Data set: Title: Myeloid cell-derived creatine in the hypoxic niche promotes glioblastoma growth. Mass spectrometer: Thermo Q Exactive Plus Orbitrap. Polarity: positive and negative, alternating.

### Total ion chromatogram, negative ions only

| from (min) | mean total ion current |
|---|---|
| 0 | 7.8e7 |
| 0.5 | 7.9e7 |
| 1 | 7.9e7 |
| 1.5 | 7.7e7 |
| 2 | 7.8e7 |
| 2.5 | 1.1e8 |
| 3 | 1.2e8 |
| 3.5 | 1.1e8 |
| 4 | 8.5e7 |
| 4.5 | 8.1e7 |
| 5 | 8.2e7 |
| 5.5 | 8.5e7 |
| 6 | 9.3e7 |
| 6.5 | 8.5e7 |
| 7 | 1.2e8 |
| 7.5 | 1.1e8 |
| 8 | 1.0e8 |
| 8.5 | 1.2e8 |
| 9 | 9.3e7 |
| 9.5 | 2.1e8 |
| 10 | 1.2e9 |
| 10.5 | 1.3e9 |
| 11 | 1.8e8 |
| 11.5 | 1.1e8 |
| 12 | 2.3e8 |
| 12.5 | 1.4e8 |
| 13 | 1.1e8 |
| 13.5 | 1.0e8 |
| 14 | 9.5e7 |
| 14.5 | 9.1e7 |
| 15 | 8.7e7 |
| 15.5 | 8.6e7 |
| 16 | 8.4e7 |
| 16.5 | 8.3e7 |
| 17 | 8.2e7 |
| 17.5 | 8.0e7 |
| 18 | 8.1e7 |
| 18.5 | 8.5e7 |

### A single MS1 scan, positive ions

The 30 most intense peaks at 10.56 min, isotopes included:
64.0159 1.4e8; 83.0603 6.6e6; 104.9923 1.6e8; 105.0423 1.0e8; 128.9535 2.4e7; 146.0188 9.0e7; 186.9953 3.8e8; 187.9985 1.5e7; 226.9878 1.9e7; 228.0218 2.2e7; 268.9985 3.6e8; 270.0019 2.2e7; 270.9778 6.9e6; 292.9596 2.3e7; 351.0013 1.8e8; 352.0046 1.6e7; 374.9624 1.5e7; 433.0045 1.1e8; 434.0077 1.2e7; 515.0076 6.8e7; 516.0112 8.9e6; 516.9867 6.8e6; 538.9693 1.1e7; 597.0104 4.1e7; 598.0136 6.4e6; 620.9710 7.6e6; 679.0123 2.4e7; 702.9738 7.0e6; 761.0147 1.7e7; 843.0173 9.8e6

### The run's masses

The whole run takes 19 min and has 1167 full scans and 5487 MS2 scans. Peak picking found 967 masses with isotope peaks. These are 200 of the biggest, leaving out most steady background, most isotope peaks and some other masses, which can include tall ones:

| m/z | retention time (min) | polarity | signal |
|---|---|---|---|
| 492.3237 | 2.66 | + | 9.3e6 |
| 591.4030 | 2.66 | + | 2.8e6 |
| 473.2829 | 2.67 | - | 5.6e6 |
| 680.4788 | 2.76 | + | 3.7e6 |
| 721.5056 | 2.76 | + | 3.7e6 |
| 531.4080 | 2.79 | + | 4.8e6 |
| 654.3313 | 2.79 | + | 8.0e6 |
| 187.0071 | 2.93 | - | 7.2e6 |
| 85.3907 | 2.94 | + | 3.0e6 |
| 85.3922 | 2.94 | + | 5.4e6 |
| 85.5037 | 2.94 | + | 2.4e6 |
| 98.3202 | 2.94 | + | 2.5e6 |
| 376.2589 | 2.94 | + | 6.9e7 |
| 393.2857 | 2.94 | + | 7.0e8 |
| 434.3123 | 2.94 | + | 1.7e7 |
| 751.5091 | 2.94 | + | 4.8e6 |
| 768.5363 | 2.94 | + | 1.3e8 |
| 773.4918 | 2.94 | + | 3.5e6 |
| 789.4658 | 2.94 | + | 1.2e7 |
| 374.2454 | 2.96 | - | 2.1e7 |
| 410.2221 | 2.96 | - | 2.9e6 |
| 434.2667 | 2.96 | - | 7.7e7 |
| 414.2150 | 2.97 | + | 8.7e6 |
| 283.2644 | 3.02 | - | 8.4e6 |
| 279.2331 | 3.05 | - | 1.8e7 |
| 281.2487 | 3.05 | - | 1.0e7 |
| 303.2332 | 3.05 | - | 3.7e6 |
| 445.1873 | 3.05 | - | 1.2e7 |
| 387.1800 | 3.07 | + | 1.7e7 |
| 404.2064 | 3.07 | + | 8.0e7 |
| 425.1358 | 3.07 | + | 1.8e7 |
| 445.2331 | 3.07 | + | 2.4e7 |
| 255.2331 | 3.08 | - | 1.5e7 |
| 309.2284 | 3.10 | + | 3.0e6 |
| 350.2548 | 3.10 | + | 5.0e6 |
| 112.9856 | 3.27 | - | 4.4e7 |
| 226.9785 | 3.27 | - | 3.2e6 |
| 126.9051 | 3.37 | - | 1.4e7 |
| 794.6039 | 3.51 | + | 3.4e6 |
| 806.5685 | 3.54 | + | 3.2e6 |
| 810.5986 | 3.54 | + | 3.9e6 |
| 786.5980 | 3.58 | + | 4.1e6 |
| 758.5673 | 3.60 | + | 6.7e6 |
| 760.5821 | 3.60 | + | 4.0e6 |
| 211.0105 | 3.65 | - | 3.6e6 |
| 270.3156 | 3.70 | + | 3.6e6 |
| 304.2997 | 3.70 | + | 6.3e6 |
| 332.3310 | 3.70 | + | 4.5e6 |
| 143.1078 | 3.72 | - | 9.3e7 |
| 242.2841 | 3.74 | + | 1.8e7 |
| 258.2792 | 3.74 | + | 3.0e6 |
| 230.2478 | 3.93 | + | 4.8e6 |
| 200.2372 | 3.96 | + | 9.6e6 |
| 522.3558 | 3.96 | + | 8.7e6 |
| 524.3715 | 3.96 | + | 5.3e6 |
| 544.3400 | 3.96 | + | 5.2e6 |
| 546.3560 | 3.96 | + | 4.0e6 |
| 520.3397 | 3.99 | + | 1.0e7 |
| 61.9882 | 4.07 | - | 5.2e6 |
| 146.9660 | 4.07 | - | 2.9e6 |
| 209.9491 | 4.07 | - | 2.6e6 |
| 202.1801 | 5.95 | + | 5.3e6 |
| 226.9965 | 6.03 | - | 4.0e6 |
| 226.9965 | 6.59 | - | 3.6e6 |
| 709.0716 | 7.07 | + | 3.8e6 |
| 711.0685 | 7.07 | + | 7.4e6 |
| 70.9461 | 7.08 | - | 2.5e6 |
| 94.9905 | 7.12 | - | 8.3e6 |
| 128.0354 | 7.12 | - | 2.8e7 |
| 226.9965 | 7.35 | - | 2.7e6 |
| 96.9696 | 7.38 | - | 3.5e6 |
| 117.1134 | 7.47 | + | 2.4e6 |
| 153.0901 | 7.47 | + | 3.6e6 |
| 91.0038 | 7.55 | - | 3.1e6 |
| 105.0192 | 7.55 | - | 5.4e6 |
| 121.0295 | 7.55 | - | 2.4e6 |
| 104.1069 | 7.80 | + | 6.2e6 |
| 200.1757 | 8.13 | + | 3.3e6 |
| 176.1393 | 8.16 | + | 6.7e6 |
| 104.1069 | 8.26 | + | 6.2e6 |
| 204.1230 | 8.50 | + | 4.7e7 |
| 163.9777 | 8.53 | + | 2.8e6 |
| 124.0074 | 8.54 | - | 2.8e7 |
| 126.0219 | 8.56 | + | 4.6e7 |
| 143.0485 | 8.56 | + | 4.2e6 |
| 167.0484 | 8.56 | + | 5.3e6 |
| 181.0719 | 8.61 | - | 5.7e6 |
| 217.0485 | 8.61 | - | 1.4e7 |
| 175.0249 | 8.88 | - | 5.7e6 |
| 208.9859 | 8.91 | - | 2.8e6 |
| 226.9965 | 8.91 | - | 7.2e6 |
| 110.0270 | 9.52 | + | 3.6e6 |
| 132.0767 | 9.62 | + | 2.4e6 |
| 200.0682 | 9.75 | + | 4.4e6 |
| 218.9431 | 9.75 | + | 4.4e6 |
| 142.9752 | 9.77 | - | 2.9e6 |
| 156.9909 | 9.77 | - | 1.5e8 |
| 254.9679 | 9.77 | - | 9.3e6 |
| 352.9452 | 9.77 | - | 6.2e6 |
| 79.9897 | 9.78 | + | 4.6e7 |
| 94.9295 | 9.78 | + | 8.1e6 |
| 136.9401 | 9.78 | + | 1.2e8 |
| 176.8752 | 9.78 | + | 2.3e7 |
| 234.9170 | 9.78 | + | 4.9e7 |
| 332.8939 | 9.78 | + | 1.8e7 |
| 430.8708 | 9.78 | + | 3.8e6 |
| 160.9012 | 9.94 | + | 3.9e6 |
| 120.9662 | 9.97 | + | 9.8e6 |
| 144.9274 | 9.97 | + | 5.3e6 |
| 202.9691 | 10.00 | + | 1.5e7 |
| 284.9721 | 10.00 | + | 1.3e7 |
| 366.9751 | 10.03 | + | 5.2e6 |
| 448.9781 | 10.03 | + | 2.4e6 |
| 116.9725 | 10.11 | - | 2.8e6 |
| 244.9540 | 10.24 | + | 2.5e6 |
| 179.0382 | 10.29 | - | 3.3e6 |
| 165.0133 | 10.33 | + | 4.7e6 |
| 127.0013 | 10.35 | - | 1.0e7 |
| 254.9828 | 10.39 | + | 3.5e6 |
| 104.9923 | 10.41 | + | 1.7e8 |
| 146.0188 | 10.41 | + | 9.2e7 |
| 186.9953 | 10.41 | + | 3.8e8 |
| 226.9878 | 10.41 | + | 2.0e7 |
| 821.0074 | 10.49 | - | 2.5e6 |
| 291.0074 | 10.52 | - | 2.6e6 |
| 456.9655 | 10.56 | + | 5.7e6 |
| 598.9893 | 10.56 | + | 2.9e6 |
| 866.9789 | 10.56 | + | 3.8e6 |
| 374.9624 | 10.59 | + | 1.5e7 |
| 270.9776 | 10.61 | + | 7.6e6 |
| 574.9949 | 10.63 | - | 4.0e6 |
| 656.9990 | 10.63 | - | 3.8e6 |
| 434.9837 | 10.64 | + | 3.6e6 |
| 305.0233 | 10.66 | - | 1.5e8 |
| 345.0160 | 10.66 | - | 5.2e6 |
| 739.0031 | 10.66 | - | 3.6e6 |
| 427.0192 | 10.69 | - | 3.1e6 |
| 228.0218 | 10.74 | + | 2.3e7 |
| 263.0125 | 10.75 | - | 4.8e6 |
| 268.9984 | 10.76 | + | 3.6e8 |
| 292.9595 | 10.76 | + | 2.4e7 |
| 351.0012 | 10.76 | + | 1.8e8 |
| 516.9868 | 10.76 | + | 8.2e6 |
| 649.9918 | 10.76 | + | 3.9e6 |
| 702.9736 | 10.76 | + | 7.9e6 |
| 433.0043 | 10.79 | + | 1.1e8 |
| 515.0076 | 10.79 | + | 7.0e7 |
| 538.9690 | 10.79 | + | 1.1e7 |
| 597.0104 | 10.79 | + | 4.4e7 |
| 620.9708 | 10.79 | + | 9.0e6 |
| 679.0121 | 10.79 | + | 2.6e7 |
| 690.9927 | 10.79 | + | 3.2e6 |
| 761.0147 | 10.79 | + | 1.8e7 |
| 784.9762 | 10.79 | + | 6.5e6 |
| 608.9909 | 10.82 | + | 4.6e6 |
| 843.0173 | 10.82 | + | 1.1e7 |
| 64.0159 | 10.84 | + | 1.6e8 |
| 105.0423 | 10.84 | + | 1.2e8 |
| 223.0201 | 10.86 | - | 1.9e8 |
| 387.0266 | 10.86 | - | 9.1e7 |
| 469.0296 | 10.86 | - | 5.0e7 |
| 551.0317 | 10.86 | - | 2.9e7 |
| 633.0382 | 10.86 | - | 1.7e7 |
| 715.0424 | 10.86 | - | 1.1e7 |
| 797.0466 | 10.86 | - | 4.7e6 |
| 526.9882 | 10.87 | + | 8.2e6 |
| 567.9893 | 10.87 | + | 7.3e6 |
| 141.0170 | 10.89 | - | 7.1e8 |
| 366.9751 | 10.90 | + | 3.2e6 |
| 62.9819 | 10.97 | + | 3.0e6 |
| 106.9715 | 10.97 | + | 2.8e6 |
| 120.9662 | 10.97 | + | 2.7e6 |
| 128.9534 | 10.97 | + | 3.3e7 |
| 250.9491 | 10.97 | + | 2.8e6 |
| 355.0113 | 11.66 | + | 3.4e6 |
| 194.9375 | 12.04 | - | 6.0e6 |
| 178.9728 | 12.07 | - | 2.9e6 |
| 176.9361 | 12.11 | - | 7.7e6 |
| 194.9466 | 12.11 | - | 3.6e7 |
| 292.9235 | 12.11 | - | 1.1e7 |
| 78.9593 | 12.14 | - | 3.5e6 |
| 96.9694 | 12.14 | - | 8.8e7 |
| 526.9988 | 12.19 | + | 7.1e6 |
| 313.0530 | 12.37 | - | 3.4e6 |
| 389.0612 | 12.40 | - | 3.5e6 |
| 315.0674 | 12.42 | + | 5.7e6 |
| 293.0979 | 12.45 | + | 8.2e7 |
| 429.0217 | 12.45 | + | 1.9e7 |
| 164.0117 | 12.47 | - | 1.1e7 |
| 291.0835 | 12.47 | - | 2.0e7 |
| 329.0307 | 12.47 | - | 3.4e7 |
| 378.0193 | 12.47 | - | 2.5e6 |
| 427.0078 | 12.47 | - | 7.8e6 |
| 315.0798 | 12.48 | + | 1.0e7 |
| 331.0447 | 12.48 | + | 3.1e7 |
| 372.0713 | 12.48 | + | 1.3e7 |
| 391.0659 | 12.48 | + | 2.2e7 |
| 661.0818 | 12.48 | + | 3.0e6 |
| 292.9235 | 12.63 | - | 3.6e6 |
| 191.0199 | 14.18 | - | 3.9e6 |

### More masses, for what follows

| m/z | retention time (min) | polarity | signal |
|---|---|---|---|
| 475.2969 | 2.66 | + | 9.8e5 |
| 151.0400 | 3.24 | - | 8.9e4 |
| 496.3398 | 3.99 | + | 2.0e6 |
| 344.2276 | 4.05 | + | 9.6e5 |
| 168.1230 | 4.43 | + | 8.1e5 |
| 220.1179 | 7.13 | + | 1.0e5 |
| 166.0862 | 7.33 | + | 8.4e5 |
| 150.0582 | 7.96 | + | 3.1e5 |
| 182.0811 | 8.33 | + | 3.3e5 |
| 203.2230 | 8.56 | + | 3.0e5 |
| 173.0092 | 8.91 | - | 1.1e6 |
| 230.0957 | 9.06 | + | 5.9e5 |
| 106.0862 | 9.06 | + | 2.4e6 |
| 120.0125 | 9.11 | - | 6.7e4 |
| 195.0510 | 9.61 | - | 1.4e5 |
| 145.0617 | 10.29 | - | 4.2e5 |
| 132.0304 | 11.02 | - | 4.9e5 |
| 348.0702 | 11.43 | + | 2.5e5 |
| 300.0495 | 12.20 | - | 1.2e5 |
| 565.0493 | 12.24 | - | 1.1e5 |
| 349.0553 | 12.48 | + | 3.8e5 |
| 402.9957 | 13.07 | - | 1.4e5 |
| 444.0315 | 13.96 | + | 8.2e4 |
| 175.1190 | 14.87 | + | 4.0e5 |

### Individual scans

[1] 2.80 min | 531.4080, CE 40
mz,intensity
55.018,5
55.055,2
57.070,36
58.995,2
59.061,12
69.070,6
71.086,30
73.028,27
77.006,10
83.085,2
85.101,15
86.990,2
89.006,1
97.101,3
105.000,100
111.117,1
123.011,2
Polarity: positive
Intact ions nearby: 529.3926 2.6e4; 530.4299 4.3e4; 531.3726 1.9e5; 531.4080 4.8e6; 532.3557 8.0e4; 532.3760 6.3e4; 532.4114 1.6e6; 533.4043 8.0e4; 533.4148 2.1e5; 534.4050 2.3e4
Likely CCCCCCCCCCCCOC(=O)CCSCCC(=O)OCCCCCCC(O)CCCCC or a close isomer (C30H58O5S, [M+H]+). Likely class: Carboxylic acids and derivatives.

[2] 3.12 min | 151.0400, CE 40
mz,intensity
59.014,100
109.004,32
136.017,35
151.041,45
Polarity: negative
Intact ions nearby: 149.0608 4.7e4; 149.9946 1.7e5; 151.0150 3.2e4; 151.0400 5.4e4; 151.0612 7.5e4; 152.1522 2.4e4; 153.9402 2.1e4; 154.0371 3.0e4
Tentatively Vanillin, COc1cc(C=O)ccc1O or a related isomer (C8H8O3, [M-H]-). The spectrum may be mixed.
Chance of each structure for C8H8O3 [M-H]-:
  Vanillin, COc1cc(C=O)ccc1O 0.34
  3,4-Methylenedioxyanisole, COc1ccc2c(c1)OCO2 0.11
  3-Methoxytropolone, COc1ccccc(O)c1=O 0.10
  COc1c(C)c(O)cc2c1O2 0.07
  Ortho-Vanillin, COc1cccc(C=O)c1O 0.06
  not listed 0.32

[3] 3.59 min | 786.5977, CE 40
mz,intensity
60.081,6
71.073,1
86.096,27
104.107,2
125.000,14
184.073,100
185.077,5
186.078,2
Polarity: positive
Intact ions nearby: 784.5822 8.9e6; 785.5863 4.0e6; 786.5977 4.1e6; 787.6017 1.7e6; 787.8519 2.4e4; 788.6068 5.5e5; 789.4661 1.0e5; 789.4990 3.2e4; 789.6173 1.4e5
phosphatidylcholine; PC 36:2; C44H84NO8P; [M+H]+. Only the total of carbons and double bonds is known.

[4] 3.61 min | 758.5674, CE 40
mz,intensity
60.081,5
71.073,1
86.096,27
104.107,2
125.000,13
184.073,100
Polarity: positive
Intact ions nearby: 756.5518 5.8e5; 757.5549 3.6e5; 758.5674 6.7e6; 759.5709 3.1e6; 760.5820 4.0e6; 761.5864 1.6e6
Fragments are those of a phosphatidylcholine. Mass fits PC 34:2, C42H80NO8P, as [M+H]+. Sum composition; the individual chains are not resolved.

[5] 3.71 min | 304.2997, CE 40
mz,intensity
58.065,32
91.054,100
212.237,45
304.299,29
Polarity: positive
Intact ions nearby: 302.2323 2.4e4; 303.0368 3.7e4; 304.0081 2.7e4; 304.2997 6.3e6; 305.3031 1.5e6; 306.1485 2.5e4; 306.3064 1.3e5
[M]+ of C21H38N: Benzododecinium, CCCCCCCCCCCC[N+](C)(C)Cc1ccccc1, or an isomer much like it. Likely class: Benzene and substituted derivatives.

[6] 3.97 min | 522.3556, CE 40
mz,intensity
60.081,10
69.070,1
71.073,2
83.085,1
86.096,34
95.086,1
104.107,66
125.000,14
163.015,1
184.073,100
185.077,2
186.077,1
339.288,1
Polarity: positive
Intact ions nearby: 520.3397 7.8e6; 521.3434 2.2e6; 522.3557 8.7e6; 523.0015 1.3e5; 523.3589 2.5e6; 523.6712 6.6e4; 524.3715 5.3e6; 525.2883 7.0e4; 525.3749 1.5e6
lysophosphatidylcholine; LPC 18:1; C26H52NO7P; [M+H]+. The chain is known only by its carbons and double bonds.

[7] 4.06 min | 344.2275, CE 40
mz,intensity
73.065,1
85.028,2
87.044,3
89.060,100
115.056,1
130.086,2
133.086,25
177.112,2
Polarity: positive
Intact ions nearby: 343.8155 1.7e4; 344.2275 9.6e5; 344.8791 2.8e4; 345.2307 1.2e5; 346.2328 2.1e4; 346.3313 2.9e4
C14H30O8, seen as [M+NH4]+; assigned to heptaethylene glycol, OCCOCCOCCOCCOCCOCCOCCO. Likely class: Organooxygen compounds.
Chance of each structure for C14H30O8 [M+NH4]+:
  heptaethylene glycol, OCCOCCOCCOCCOCCOCCOCCO 0.93
  not listed 0.07

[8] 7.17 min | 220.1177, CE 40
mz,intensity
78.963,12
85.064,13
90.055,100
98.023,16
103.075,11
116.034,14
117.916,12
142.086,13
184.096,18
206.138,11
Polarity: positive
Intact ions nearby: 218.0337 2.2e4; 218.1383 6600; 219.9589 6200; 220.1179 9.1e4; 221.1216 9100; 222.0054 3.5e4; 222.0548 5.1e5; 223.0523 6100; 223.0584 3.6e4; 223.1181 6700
C9H17NO5, [M+H]+: pantothenic acid or an isomer (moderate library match). CC(C)(CO)C(O)C(=O)NCCC(=O)O

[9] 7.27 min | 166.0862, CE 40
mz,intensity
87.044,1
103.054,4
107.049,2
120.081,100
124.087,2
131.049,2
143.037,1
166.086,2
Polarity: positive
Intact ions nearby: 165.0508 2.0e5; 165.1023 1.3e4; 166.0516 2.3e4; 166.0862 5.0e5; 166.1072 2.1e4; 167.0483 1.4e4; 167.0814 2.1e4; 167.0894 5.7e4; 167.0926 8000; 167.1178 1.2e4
C9H11NO2, seen as [M+H]+; assigned to Phenylalanine, NC(Cc1ccccc1)C(=O)O. Likely class: Carboxylic acids and derivatives.
Chance of each structure for C9H11NO2 [M+H]+:
  Phenylalanine, NC(Cc1ccccc1)C(=O)O 0.94
  not listed 0.06

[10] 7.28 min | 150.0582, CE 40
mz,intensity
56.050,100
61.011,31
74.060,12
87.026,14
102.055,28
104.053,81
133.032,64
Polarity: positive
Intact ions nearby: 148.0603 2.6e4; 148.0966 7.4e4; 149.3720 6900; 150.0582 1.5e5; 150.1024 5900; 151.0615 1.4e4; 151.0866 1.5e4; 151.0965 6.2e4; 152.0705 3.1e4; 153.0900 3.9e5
[M+H]+ of Methionine (C5H11NO2S); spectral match. CSCCC(N)C(=O)O

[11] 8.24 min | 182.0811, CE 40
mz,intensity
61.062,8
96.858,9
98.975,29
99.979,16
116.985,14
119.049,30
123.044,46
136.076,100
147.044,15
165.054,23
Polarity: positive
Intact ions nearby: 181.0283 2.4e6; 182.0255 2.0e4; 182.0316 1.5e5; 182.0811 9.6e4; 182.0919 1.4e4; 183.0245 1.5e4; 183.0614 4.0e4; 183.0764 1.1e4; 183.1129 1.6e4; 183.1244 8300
Level 3: C9H11NO3 | [M+H]+ | Tyrosine or isomer | NC(Cc1ccc(O)cc1)C(=O)O

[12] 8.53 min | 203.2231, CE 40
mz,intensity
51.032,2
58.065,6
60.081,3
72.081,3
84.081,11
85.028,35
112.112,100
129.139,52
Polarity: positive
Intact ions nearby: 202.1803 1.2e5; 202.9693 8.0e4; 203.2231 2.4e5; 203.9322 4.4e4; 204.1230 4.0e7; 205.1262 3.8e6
[M+H]+, C10H26N4, C(N)CCNCCCCNCCCN, Spermine [level 2]

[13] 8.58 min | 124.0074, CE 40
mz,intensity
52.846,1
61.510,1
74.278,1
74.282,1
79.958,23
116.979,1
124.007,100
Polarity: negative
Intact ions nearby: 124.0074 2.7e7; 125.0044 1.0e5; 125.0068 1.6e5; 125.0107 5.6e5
[M-H]- of C2H7NO3S, probably Taurine, NCCS(=O)(=O)O. A better scan would help confirm this.
Chance of each structure for C2H7NO3S [M-H]-:
  Taurine, NCCS(=O)(=O)O 0.89
  not listed 0.11

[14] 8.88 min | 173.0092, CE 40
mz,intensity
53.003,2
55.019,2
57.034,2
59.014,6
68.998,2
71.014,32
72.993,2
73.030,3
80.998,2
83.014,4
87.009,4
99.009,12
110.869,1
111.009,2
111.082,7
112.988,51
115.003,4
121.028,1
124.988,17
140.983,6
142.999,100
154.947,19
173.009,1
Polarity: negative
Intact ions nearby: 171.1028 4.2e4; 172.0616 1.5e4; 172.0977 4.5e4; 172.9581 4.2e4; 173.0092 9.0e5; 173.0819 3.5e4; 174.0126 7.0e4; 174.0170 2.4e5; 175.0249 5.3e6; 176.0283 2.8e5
Level 2: Dehydroascorbic acid | C6H6O6 | [M-H]- | O=C1OC(C(O)CO)C(=O)C1=O. Class: Organoheterocyclic compounds > Lactones.

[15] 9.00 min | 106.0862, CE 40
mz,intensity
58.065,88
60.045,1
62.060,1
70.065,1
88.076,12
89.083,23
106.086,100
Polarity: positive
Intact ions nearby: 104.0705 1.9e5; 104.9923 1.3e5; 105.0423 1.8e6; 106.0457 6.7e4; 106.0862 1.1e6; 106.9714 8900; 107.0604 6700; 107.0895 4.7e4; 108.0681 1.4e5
Precursor loses H2O to 88.076. [M+H]+ of C4H11NO2, probably Diethanolamine, OCCNCCO.
Chance of each structure for C4H11NO2 [M+H]+:
  Diethanolamine, OCCNCCO 0.77
  not listed 0.23

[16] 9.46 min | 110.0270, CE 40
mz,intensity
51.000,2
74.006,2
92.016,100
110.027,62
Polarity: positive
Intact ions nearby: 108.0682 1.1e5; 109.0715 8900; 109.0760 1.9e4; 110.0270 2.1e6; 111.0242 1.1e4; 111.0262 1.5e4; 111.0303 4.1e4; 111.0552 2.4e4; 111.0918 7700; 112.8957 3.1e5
Precursor loses H2O to 92.016. Tentatively Hypotaurine, NCCS(=O)O (C2H7NO2S, [M+H]+).
Chance of each structure for C2H7NO2S [M+H]+:
  Hypotaurine, NCCS(=O)O 0.54
  2-amino-1-sulfanylethane-1,1-diol, NCC(O)(O)S 0.06
  CC=S(N)(=O)O 0.05
  not listed 0.35

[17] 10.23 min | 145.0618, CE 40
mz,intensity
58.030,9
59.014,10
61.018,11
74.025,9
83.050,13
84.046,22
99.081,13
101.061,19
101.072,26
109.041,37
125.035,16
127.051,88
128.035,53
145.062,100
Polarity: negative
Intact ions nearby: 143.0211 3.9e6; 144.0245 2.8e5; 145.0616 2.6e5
Neutral formula C5H10N2O3 ([M-H]-); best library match Glutamine, SMILES NC(=O)CCC(N)C(=O)O. Alternative with the same formula: Ala-gly (CC(N)C(=O)NCC(=O)O). Class: Organic acids and derivatives / Carboxylic acids and derivatives.

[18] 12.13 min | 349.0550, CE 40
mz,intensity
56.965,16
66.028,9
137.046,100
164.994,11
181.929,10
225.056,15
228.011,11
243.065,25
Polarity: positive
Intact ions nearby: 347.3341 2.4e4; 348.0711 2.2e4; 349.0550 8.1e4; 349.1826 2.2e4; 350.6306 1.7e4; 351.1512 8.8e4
Tentatively Inosine-5'-monophosphate, O=c1nc[nH]c2c1ncn2C1OC(COP(=O)(O)O)C(O)C1O (C10H13N4O8P, [M+H]+). Likely class: Purine nucleotides. A better scan would help confirm this.
Chance of each structure for C10H13N4O8P [M+H]+:
  Inosine-5'-monophosphate, O=c1nc[nH]c2c1ncn2C1OC(COP(=O)(O)O)C(O)C1O 0.62
  not listed 0.38

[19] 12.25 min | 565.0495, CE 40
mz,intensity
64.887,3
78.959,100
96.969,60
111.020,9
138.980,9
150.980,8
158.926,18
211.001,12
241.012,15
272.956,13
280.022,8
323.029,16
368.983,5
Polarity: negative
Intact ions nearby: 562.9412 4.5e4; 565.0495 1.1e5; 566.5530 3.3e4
[M-H]- of Uridine diphosphate glucose (C15H24N2O17P2); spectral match. O=c1ccn(C2OC(COP(=O)(O)OP(=O)(O)OC3OC(CO)C(O)C(O)C3O)C(O)C2O)c(=O)[nH]1 No standard was run, so an isomer is possible.

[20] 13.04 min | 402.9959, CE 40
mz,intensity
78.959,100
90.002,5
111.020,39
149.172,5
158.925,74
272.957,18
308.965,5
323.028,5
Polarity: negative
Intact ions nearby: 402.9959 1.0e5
[M-H]- of C9H14N2O12P2, probably Uridine 5'-diphosphate, O=c1ccn(C2OC(COP(=O)(O)OP(=O)(O)O)C(O)C2O)c(=O)[nH]1.
Chance of each structure for C9H14N2O12P2 [M-H]-:
  Uridine 5'-diphosphate, O=c1ccn(C2OC(COP(=O)(O)OP(=O)(O)O)C(O)C2O)c(=O)[nH]1 0.89
  not listed 0.11

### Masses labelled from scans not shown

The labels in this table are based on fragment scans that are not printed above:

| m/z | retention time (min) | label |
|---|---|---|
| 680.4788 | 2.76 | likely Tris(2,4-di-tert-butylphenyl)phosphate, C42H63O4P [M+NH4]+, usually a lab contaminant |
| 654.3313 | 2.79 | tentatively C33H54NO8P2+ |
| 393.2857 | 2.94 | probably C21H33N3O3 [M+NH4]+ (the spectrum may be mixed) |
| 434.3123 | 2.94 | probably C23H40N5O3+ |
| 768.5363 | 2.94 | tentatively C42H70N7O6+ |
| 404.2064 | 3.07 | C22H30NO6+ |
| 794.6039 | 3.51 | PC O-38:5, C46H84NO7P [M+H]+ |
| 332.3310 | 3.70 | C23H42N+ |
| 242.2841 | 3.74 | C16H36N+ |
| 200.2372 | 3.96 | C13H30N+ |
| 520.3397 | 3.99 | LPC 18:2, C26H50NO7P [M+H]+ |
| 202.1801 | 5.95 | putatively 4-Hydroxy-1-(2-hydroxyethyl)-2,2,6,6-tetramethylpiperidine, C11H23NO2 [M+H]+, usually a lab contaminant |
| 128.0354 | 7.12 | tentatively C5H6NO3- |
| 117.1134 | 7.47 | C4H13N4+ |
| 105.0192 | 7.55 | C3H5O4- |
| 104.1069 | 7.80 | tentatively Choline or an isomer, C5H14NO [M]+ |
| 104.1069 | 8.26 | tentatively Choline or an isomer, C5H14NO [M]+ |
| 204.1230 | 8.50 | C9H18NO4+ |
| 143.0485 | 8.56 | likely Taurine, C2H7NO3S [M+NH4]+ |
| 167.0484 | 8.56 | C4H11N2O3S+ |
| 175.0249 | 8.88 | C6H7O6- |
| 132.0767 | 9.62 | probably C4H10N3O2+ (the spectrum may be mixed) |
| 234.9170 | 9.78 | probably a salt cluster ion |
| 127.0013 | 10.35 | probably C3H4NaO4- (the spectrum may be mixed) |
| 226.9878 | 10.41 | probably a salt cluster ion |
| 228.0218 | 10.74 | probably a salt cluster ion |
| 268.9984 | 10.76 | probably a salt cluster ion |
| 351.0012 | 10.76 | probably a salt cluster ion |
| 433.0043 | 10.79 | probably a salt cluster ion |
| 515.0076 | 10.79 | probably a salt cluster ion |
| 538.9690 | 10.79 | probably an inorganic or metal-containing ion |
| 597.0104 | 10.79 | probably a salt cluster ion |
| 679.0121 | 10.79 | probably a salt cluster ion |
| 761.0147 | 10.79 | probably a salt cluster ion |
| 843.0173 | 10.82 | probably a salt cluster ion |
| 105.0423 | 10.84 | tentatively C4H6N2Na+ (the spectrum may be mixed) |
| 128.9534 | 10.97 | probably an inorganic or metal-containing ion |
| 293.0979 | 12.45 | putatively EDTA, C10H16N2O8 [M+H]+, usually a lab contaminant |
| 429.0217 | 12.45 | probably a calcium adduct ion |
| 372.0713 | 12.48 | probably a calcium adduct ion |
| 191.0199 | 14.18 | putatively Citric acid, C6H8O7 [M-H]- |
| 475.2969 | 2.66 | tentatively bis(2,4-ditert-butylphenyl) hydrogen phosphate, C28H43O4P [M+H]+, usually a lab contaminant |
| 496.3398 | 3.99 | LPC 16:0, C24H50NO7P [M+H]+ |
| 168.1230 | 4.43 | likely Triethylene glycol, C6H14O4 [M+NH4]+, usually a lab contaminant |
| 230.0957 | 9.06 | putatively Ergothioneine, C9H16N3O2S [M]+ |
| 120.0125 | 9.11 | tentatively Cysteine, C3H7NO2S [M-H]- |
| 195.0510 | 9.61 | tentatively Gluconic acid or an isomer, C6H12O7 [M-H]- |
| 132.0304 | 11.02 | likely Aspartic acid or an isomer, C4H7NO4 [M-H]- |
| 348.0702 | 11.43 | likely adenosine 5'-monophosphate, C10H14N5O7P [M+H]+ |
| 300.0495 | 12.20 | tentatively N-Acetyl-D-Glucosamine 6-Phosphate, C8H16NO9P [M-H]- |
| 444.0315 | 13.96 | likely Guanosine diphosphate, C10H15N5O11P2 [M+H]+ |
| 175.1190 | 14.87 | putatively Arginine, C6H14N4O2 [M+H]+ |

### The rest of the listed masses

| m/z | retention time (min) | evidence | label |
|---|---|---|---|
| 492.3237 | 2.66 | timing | probably [M+NH4]+ of the molecule that gives 475.2969 (C28H43O4P), usually a lab contaminant |
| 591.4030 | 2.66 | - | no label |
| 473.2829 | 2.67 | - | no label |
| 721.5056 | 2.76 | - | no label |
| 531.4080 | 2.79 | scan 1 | likely CCCCCCCCCCCCOC(=O)CCSCCC(=O)OCCCCCCC(O)CCCCC or an isomer, C30H58O5S [M+H]+, usually a lab contaminant |
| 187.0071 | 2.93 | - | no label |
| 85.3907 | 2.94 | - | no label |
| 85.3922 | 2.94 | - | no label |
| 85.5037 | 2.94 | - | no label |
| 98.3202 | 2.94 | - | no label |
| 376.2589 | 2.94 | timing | probably [M+H]+ of the molecule that gives 393.2857 (C21H33N3O3) |
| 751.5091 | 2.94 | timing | probably [2M+H]+ of the molecule that gives 393.2857 (C21H33N3O3) |
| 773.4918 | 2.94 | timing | probably [2M+Na]+ of the molecule that gives 393.2857 (C21H33N3O3) |
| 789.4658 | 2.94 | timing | probably [2M+K]+ of the molecule that gives 393.2857 (C21H33N3O3) |
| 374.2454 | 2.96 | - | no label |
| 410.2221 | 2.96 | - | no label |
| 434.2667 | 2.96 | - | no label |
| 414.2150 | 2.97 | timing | probably [M+K]+ of the molecule that gives 393.2857 (C21H33N3O3) |
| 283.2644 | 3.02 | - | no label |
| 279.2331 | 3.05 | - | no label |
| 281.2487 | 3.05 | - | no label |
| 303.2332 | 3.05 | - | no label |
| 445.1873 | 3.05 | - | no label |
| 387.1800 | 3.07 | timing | probably [M+H]+ of the molecule that gives 404.2064 (C22H26O6) |
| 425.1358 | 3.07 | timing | probably [M+K]+ of the molecule that gives 404.2064 (C22H26O6) |
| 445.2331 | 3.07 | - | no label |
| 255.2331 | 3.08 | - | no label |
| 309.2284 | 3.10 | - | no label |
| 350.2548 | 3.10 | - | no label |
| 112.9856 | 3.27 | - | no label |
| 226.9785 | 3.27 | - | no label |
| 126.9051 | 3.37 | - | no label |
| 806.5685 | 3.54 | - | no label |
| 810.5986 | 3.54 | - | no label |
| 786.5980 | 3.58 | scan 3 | PC 36:2, C44H84NO8P [M+H]+ |
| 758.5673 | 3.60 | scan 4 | PC 34:2, C42H80NO8P [M+H]+ |
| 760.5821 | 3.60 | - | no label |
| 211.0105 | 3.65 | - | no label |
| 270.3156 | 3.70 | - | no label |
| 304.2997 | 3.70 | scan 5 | Benzododecinium or an isomer, C21H38N [M]+, usually a lab contaminant |
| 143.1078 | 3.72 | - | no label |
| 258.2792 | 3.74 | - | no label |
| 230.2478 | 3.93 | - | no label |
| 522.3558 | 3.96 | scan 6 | LPC 18:1, C26H52NO7P [M+H]+ |
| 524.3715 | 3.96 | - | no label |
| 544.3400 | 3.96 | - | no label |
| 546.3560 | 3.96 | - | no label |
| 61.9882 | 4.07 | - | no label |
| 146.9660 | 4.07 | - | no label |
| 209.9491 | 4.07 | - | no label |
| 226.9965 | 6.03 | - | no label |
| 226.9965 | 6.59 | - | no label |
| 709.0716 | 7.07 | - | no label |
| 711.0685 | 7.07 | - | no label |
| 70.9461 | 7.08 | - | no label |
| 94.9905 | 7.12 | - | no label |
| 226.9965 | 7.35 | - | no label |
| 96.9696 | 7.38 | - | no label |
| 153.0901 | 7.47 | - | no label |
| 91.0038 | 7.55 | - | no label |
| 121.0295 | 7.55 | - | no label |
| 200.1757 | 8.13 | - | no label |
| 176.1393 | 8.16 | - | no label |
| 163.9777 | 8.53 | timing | probably [M+K]+ of the molecule that gives 143.0485 (likely Taurine) |
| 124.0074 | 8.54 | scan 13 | likely Taurine, C2H7NO3S [M-H]- |
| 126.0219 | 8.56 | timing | probably [M+H]+ of the molecule that gives 143.0485 (likely Taurine) |
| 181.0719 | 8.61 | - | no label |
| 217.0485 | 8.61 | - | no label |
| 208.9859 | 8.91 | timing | probably [M+Cl]- of the molecule that gives 173.0092 (putatively Dehydroascorbic acid) |
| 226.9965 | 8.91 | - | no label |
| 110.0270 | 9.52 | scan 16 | tentatively Hypotaurine, C2H7NO2S [M+H]+ |
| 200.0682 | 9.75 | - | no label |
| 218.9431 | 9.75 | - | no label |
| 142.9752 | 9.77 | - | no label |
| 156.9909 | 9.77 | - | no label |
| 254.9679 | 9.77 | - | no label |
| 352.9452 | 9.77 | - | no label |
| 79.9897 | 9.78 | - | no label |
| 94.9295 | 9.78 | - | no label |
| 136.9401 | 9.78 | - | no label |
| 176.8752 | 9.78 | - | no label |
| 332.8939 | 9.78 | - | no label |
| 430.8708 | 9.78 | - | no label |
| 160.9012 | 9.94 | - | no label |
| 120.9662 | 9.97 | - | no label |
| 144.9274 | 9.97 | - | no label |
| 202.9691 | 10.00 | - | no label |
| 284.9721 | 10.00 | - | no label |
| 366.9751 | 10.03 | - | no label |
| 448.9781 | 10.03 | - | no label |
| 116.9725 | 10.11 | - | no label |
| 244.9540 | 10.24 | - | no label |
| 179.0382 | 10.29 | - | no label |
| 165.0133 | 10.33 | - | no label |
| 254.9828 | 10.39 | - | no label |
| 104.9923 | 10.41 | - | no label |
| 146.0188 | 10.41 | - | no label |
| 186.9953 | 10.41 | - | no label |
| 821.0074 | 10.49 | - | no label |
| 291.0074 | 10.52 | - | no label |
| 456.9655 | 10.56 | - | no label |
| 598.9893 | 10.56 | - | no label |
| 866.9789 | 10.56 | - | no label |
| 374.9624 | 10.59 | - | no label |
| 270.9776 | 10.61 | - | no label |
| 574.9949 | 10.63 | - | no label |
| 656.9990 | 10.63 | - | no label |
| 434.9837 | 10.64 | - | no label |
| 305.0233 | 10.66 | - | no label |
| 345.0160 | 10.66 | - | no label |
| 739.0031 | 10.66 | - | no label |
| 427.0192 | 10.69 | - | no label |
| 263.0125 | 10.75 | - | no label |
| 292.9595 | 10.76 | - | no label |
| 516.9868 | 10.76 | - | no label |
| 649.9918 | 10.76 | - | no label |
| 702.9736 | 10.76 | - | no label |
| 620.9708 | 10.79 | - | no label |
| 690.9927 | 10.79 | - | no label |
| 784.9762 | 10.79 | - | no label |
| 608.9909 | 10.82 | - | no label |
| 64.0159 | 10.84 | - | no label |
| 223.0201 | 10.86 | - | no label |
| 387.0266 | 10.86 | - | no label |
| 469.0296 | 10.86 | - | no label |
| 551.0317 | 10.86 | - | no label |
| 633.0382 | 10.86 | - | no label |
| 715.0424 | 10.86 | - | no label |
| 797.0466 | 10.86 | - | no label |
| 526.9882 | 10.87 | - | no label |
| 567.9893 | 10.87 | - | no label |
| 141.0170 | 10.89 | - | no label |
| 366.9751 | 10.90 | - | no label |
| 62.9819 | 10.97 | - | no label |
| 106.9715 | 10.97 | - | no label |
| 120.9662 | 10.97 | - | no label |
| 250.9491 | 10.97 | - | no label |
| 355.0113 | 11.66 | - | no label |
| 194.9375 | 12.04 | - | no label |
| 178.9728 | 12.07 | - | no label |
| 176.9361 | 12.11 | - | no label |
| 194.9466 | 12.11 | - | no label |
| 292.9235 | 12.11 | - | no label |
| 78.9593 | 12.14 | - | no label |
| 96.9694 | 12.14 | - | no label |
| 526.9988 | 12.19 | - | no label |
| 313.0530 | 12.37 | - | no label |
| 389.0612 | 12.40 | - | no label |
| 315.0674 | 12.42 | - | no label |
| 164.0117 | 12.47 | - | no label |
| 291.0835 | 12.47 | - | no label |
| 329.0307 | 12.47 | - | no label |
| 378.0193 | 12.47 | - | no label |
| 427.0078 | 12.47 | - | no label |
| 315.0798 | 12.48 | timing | probably [M+Na]+ of the molecule that gives 293.0979 (putatively EDTA), usually a lab contaminant |
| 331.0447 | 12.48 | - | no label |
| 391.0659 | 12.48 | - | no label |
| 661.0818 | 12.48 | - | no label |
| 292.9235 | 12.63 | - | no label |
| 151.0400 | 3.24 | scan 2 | tentatively Vanillin or an isomer, C8H8O3 [M-H]- (the spectrum may be mixed) |
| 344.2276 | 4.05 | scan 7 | heptaethylene glycol, C14H30O8 [M+NH4]+, usually a lab contaminant |
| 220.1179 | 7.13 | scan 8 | tentatively pantothenic acid or an isomer, C9H17NO5 [M+H]+ |
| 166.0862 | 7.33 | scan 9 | Phenylalanine, C9H11NO2 [M+H]+ |
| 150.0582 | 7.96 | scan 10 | putatively Methionine, C5H11NO2S [M+H]+ |
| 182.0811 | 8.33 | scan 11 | tentatively Tyrosine or an isomer, C9H11NO3 [M+H]+ |
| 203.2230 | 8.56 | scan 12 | putatively Spermine, C10H26N4 [M+H]+ |
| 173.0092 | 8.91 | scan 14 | putatively Dehydroascorbic acid, C6H6O6 [M-H]- |
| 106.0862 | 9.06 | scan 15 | likely Diethanolamine, C4H11NO2 [M+H]+, usually a lab contaminant |
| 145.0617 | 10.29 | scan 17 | putatively Glutamine or an isomer, C5H10N2O3 [M-H]- |
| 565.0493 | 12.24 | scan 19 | putatively Uridine diphosphate glucose or an isomer, C15H24N2O17P2 [M-H]- |
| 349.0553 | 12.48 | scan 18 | tentatively Inosine-5'-monophosphate, C10H13N4O8P [M+H]+ |
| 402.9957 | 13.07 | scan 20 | likely Uridine 5'-diphosphate, C9H14N2O12P2 [M-H]- |

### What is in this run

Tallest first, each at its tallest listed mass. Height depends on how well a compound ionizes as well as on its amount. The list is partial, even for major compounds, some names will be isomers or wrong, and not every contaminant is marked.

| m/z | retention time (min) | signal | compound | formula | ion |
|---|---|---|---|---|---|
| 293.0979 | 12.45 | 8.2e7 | putatively EDTA, usually a lab contaminant | C10H16N2O8 | [M+H]+ |
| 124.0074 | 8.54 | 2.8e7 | likely Taurine | C2H7NO3S | [M-H]- |
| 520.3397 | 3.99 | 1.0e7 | LPC 18:2 | C26H50NO7P | [M+H]+ |
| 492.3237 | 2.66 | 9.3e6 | tentatively bis(2,4-ditert-butylphenyl) hydrogen phosphate, usually a lab contaminant | C28H43O4P | probably [M+NH4]+ |
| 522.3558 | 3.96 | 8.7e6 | LPC 18:1 | C26H52NO7P | [M+H]+ |
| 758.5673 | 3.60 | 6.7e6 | PC 34:2 | C42H80NO8P | [M+H]+ |
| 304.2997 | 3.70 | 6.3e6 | Benzododecinium or an isomer, usually a lab contaminant | C21H38N | [M]+ |
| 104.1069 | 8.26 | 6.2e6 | tentatively Choline or an isomer | C5H14NO | [M]+ |
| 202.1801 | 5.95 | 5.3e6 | putatively 4-Hydroxy-1-(2-hydroxyethyl)-2,2,6,6-tetramethylpiperidine, usually a lab contaminant | C11H23NO2 | [M+H]+ |
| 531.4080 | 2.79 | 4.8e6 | likely CCCCCCCCCCCCOC(=O)CCSCCC(=O)OCCCCCCC(O)CCCCC or an isomer, usually a lab contaminant | C30H58O5S | [M+H]+ |
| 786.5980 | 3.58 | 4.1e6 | PC 36:2 | C44H84NO8P | [M+H]+ |
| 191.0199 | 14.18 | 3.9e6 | putatively Citric acid | C6H8O7 | [M-H]- |
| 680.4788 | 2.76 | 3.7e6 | likely Tris(2,4-di-tert-butylphenyl)phosphate, usually a lab contaminant | C42H63O4P | [M+NH4]+ |
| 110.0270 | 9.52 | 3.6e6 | tentatively Hypotaurine | C2H7NO2S | [M+H]+ |
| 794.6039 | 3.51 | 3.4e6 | PC O-38:5 | C46H84NO7P | [M+H]+ |
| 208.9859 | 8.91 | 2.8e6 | putatively Dehydroascorbic acid | C6H6O6 | probably [M+Cl]- |
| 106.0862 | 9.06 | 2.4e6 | likely Diethanolamine, usually a lab contaminant | C4H11NO2 | [M+H]+ |
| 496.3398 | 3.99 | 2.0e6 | LPC 16:0 | C24H50NO7P | [M+H]+ |
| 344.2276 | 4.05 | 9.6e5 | heptaethylene glycol, usually a lab contaminant | C14H30O8 | [M+NH4]+ |
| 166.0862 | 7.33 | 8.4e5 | Phenylalanine | C9H11NO2 | [M+H]+ |
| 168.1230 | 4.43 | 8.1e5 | likely Triethylene glycol, usually a lab contaminant | C6H14O4 | [M+NH4]+ |
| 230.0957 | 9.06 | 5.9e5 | putatively Ergothioneine | C9H16N3O2S | [M]+ |
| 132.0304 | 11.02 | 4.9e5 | likely Aspartic acid or an isomer | C4H7NO4 | [M-H]- |
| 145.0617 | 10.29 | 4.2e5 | putatively Glutamine or an isomer | C5H10N2O3 | [M-H]- |
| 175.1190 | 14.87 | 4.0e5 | putatively Arginine | C6H14N4O2 | [M+H]+ |
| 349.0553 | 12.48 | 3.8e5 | tentatively Inosine-5'-monophosphate | C10H13N4O8P | [M+H]+ |
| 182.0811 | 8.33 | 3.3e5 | tentatively Tyrosine or an isomer | C9H11NO3 | [M+H]+ |
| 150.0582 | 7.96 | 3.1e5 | putatively Methionine | C5H11NO2S | [M+H]+ |
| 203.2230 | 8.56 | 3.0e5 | putatively Spermine | C10H26N4 | [M+H]+ |
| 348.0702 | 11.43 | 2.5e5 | likely adenosine 5'-monophosphate | C10H14N5O7P | [M+H]+ |
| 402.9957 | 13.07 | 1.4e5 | likely Uridine 5'-diphosphate | C9H14N2O12P2 | [M-H]- |
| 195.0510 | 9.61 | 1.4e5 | tentatively Gluconic acid or an isomer | C6H12O7 | [M-H]- |
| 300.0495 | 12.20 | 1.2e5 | tentatively N-Acetyl-D-Glucosamine 6-Phosphate | C8H16NO9P | [M-H]- |
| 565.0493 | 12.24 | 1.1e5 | putatively Uridine diphosphate glucose or an isomer | C15H24N2O17P2 | [M-H]- |
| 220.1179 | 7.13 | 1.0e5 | tentatively pantothenic acid or an isomer | C9H17NO5 | [M+H]+ |
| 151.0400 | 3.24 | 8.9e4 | tentatively Vanillin or an isomer (the spectrum may be mixed) | C8H8O3 | [M-H]- |
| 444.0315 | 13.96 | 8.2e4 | likely Guanosine diphosphate | C10H15N5O11P2 | [M+H]+ |
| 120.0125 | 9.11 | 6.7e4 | tentatively Cysteine | C3H7NO2S | [M-H]- |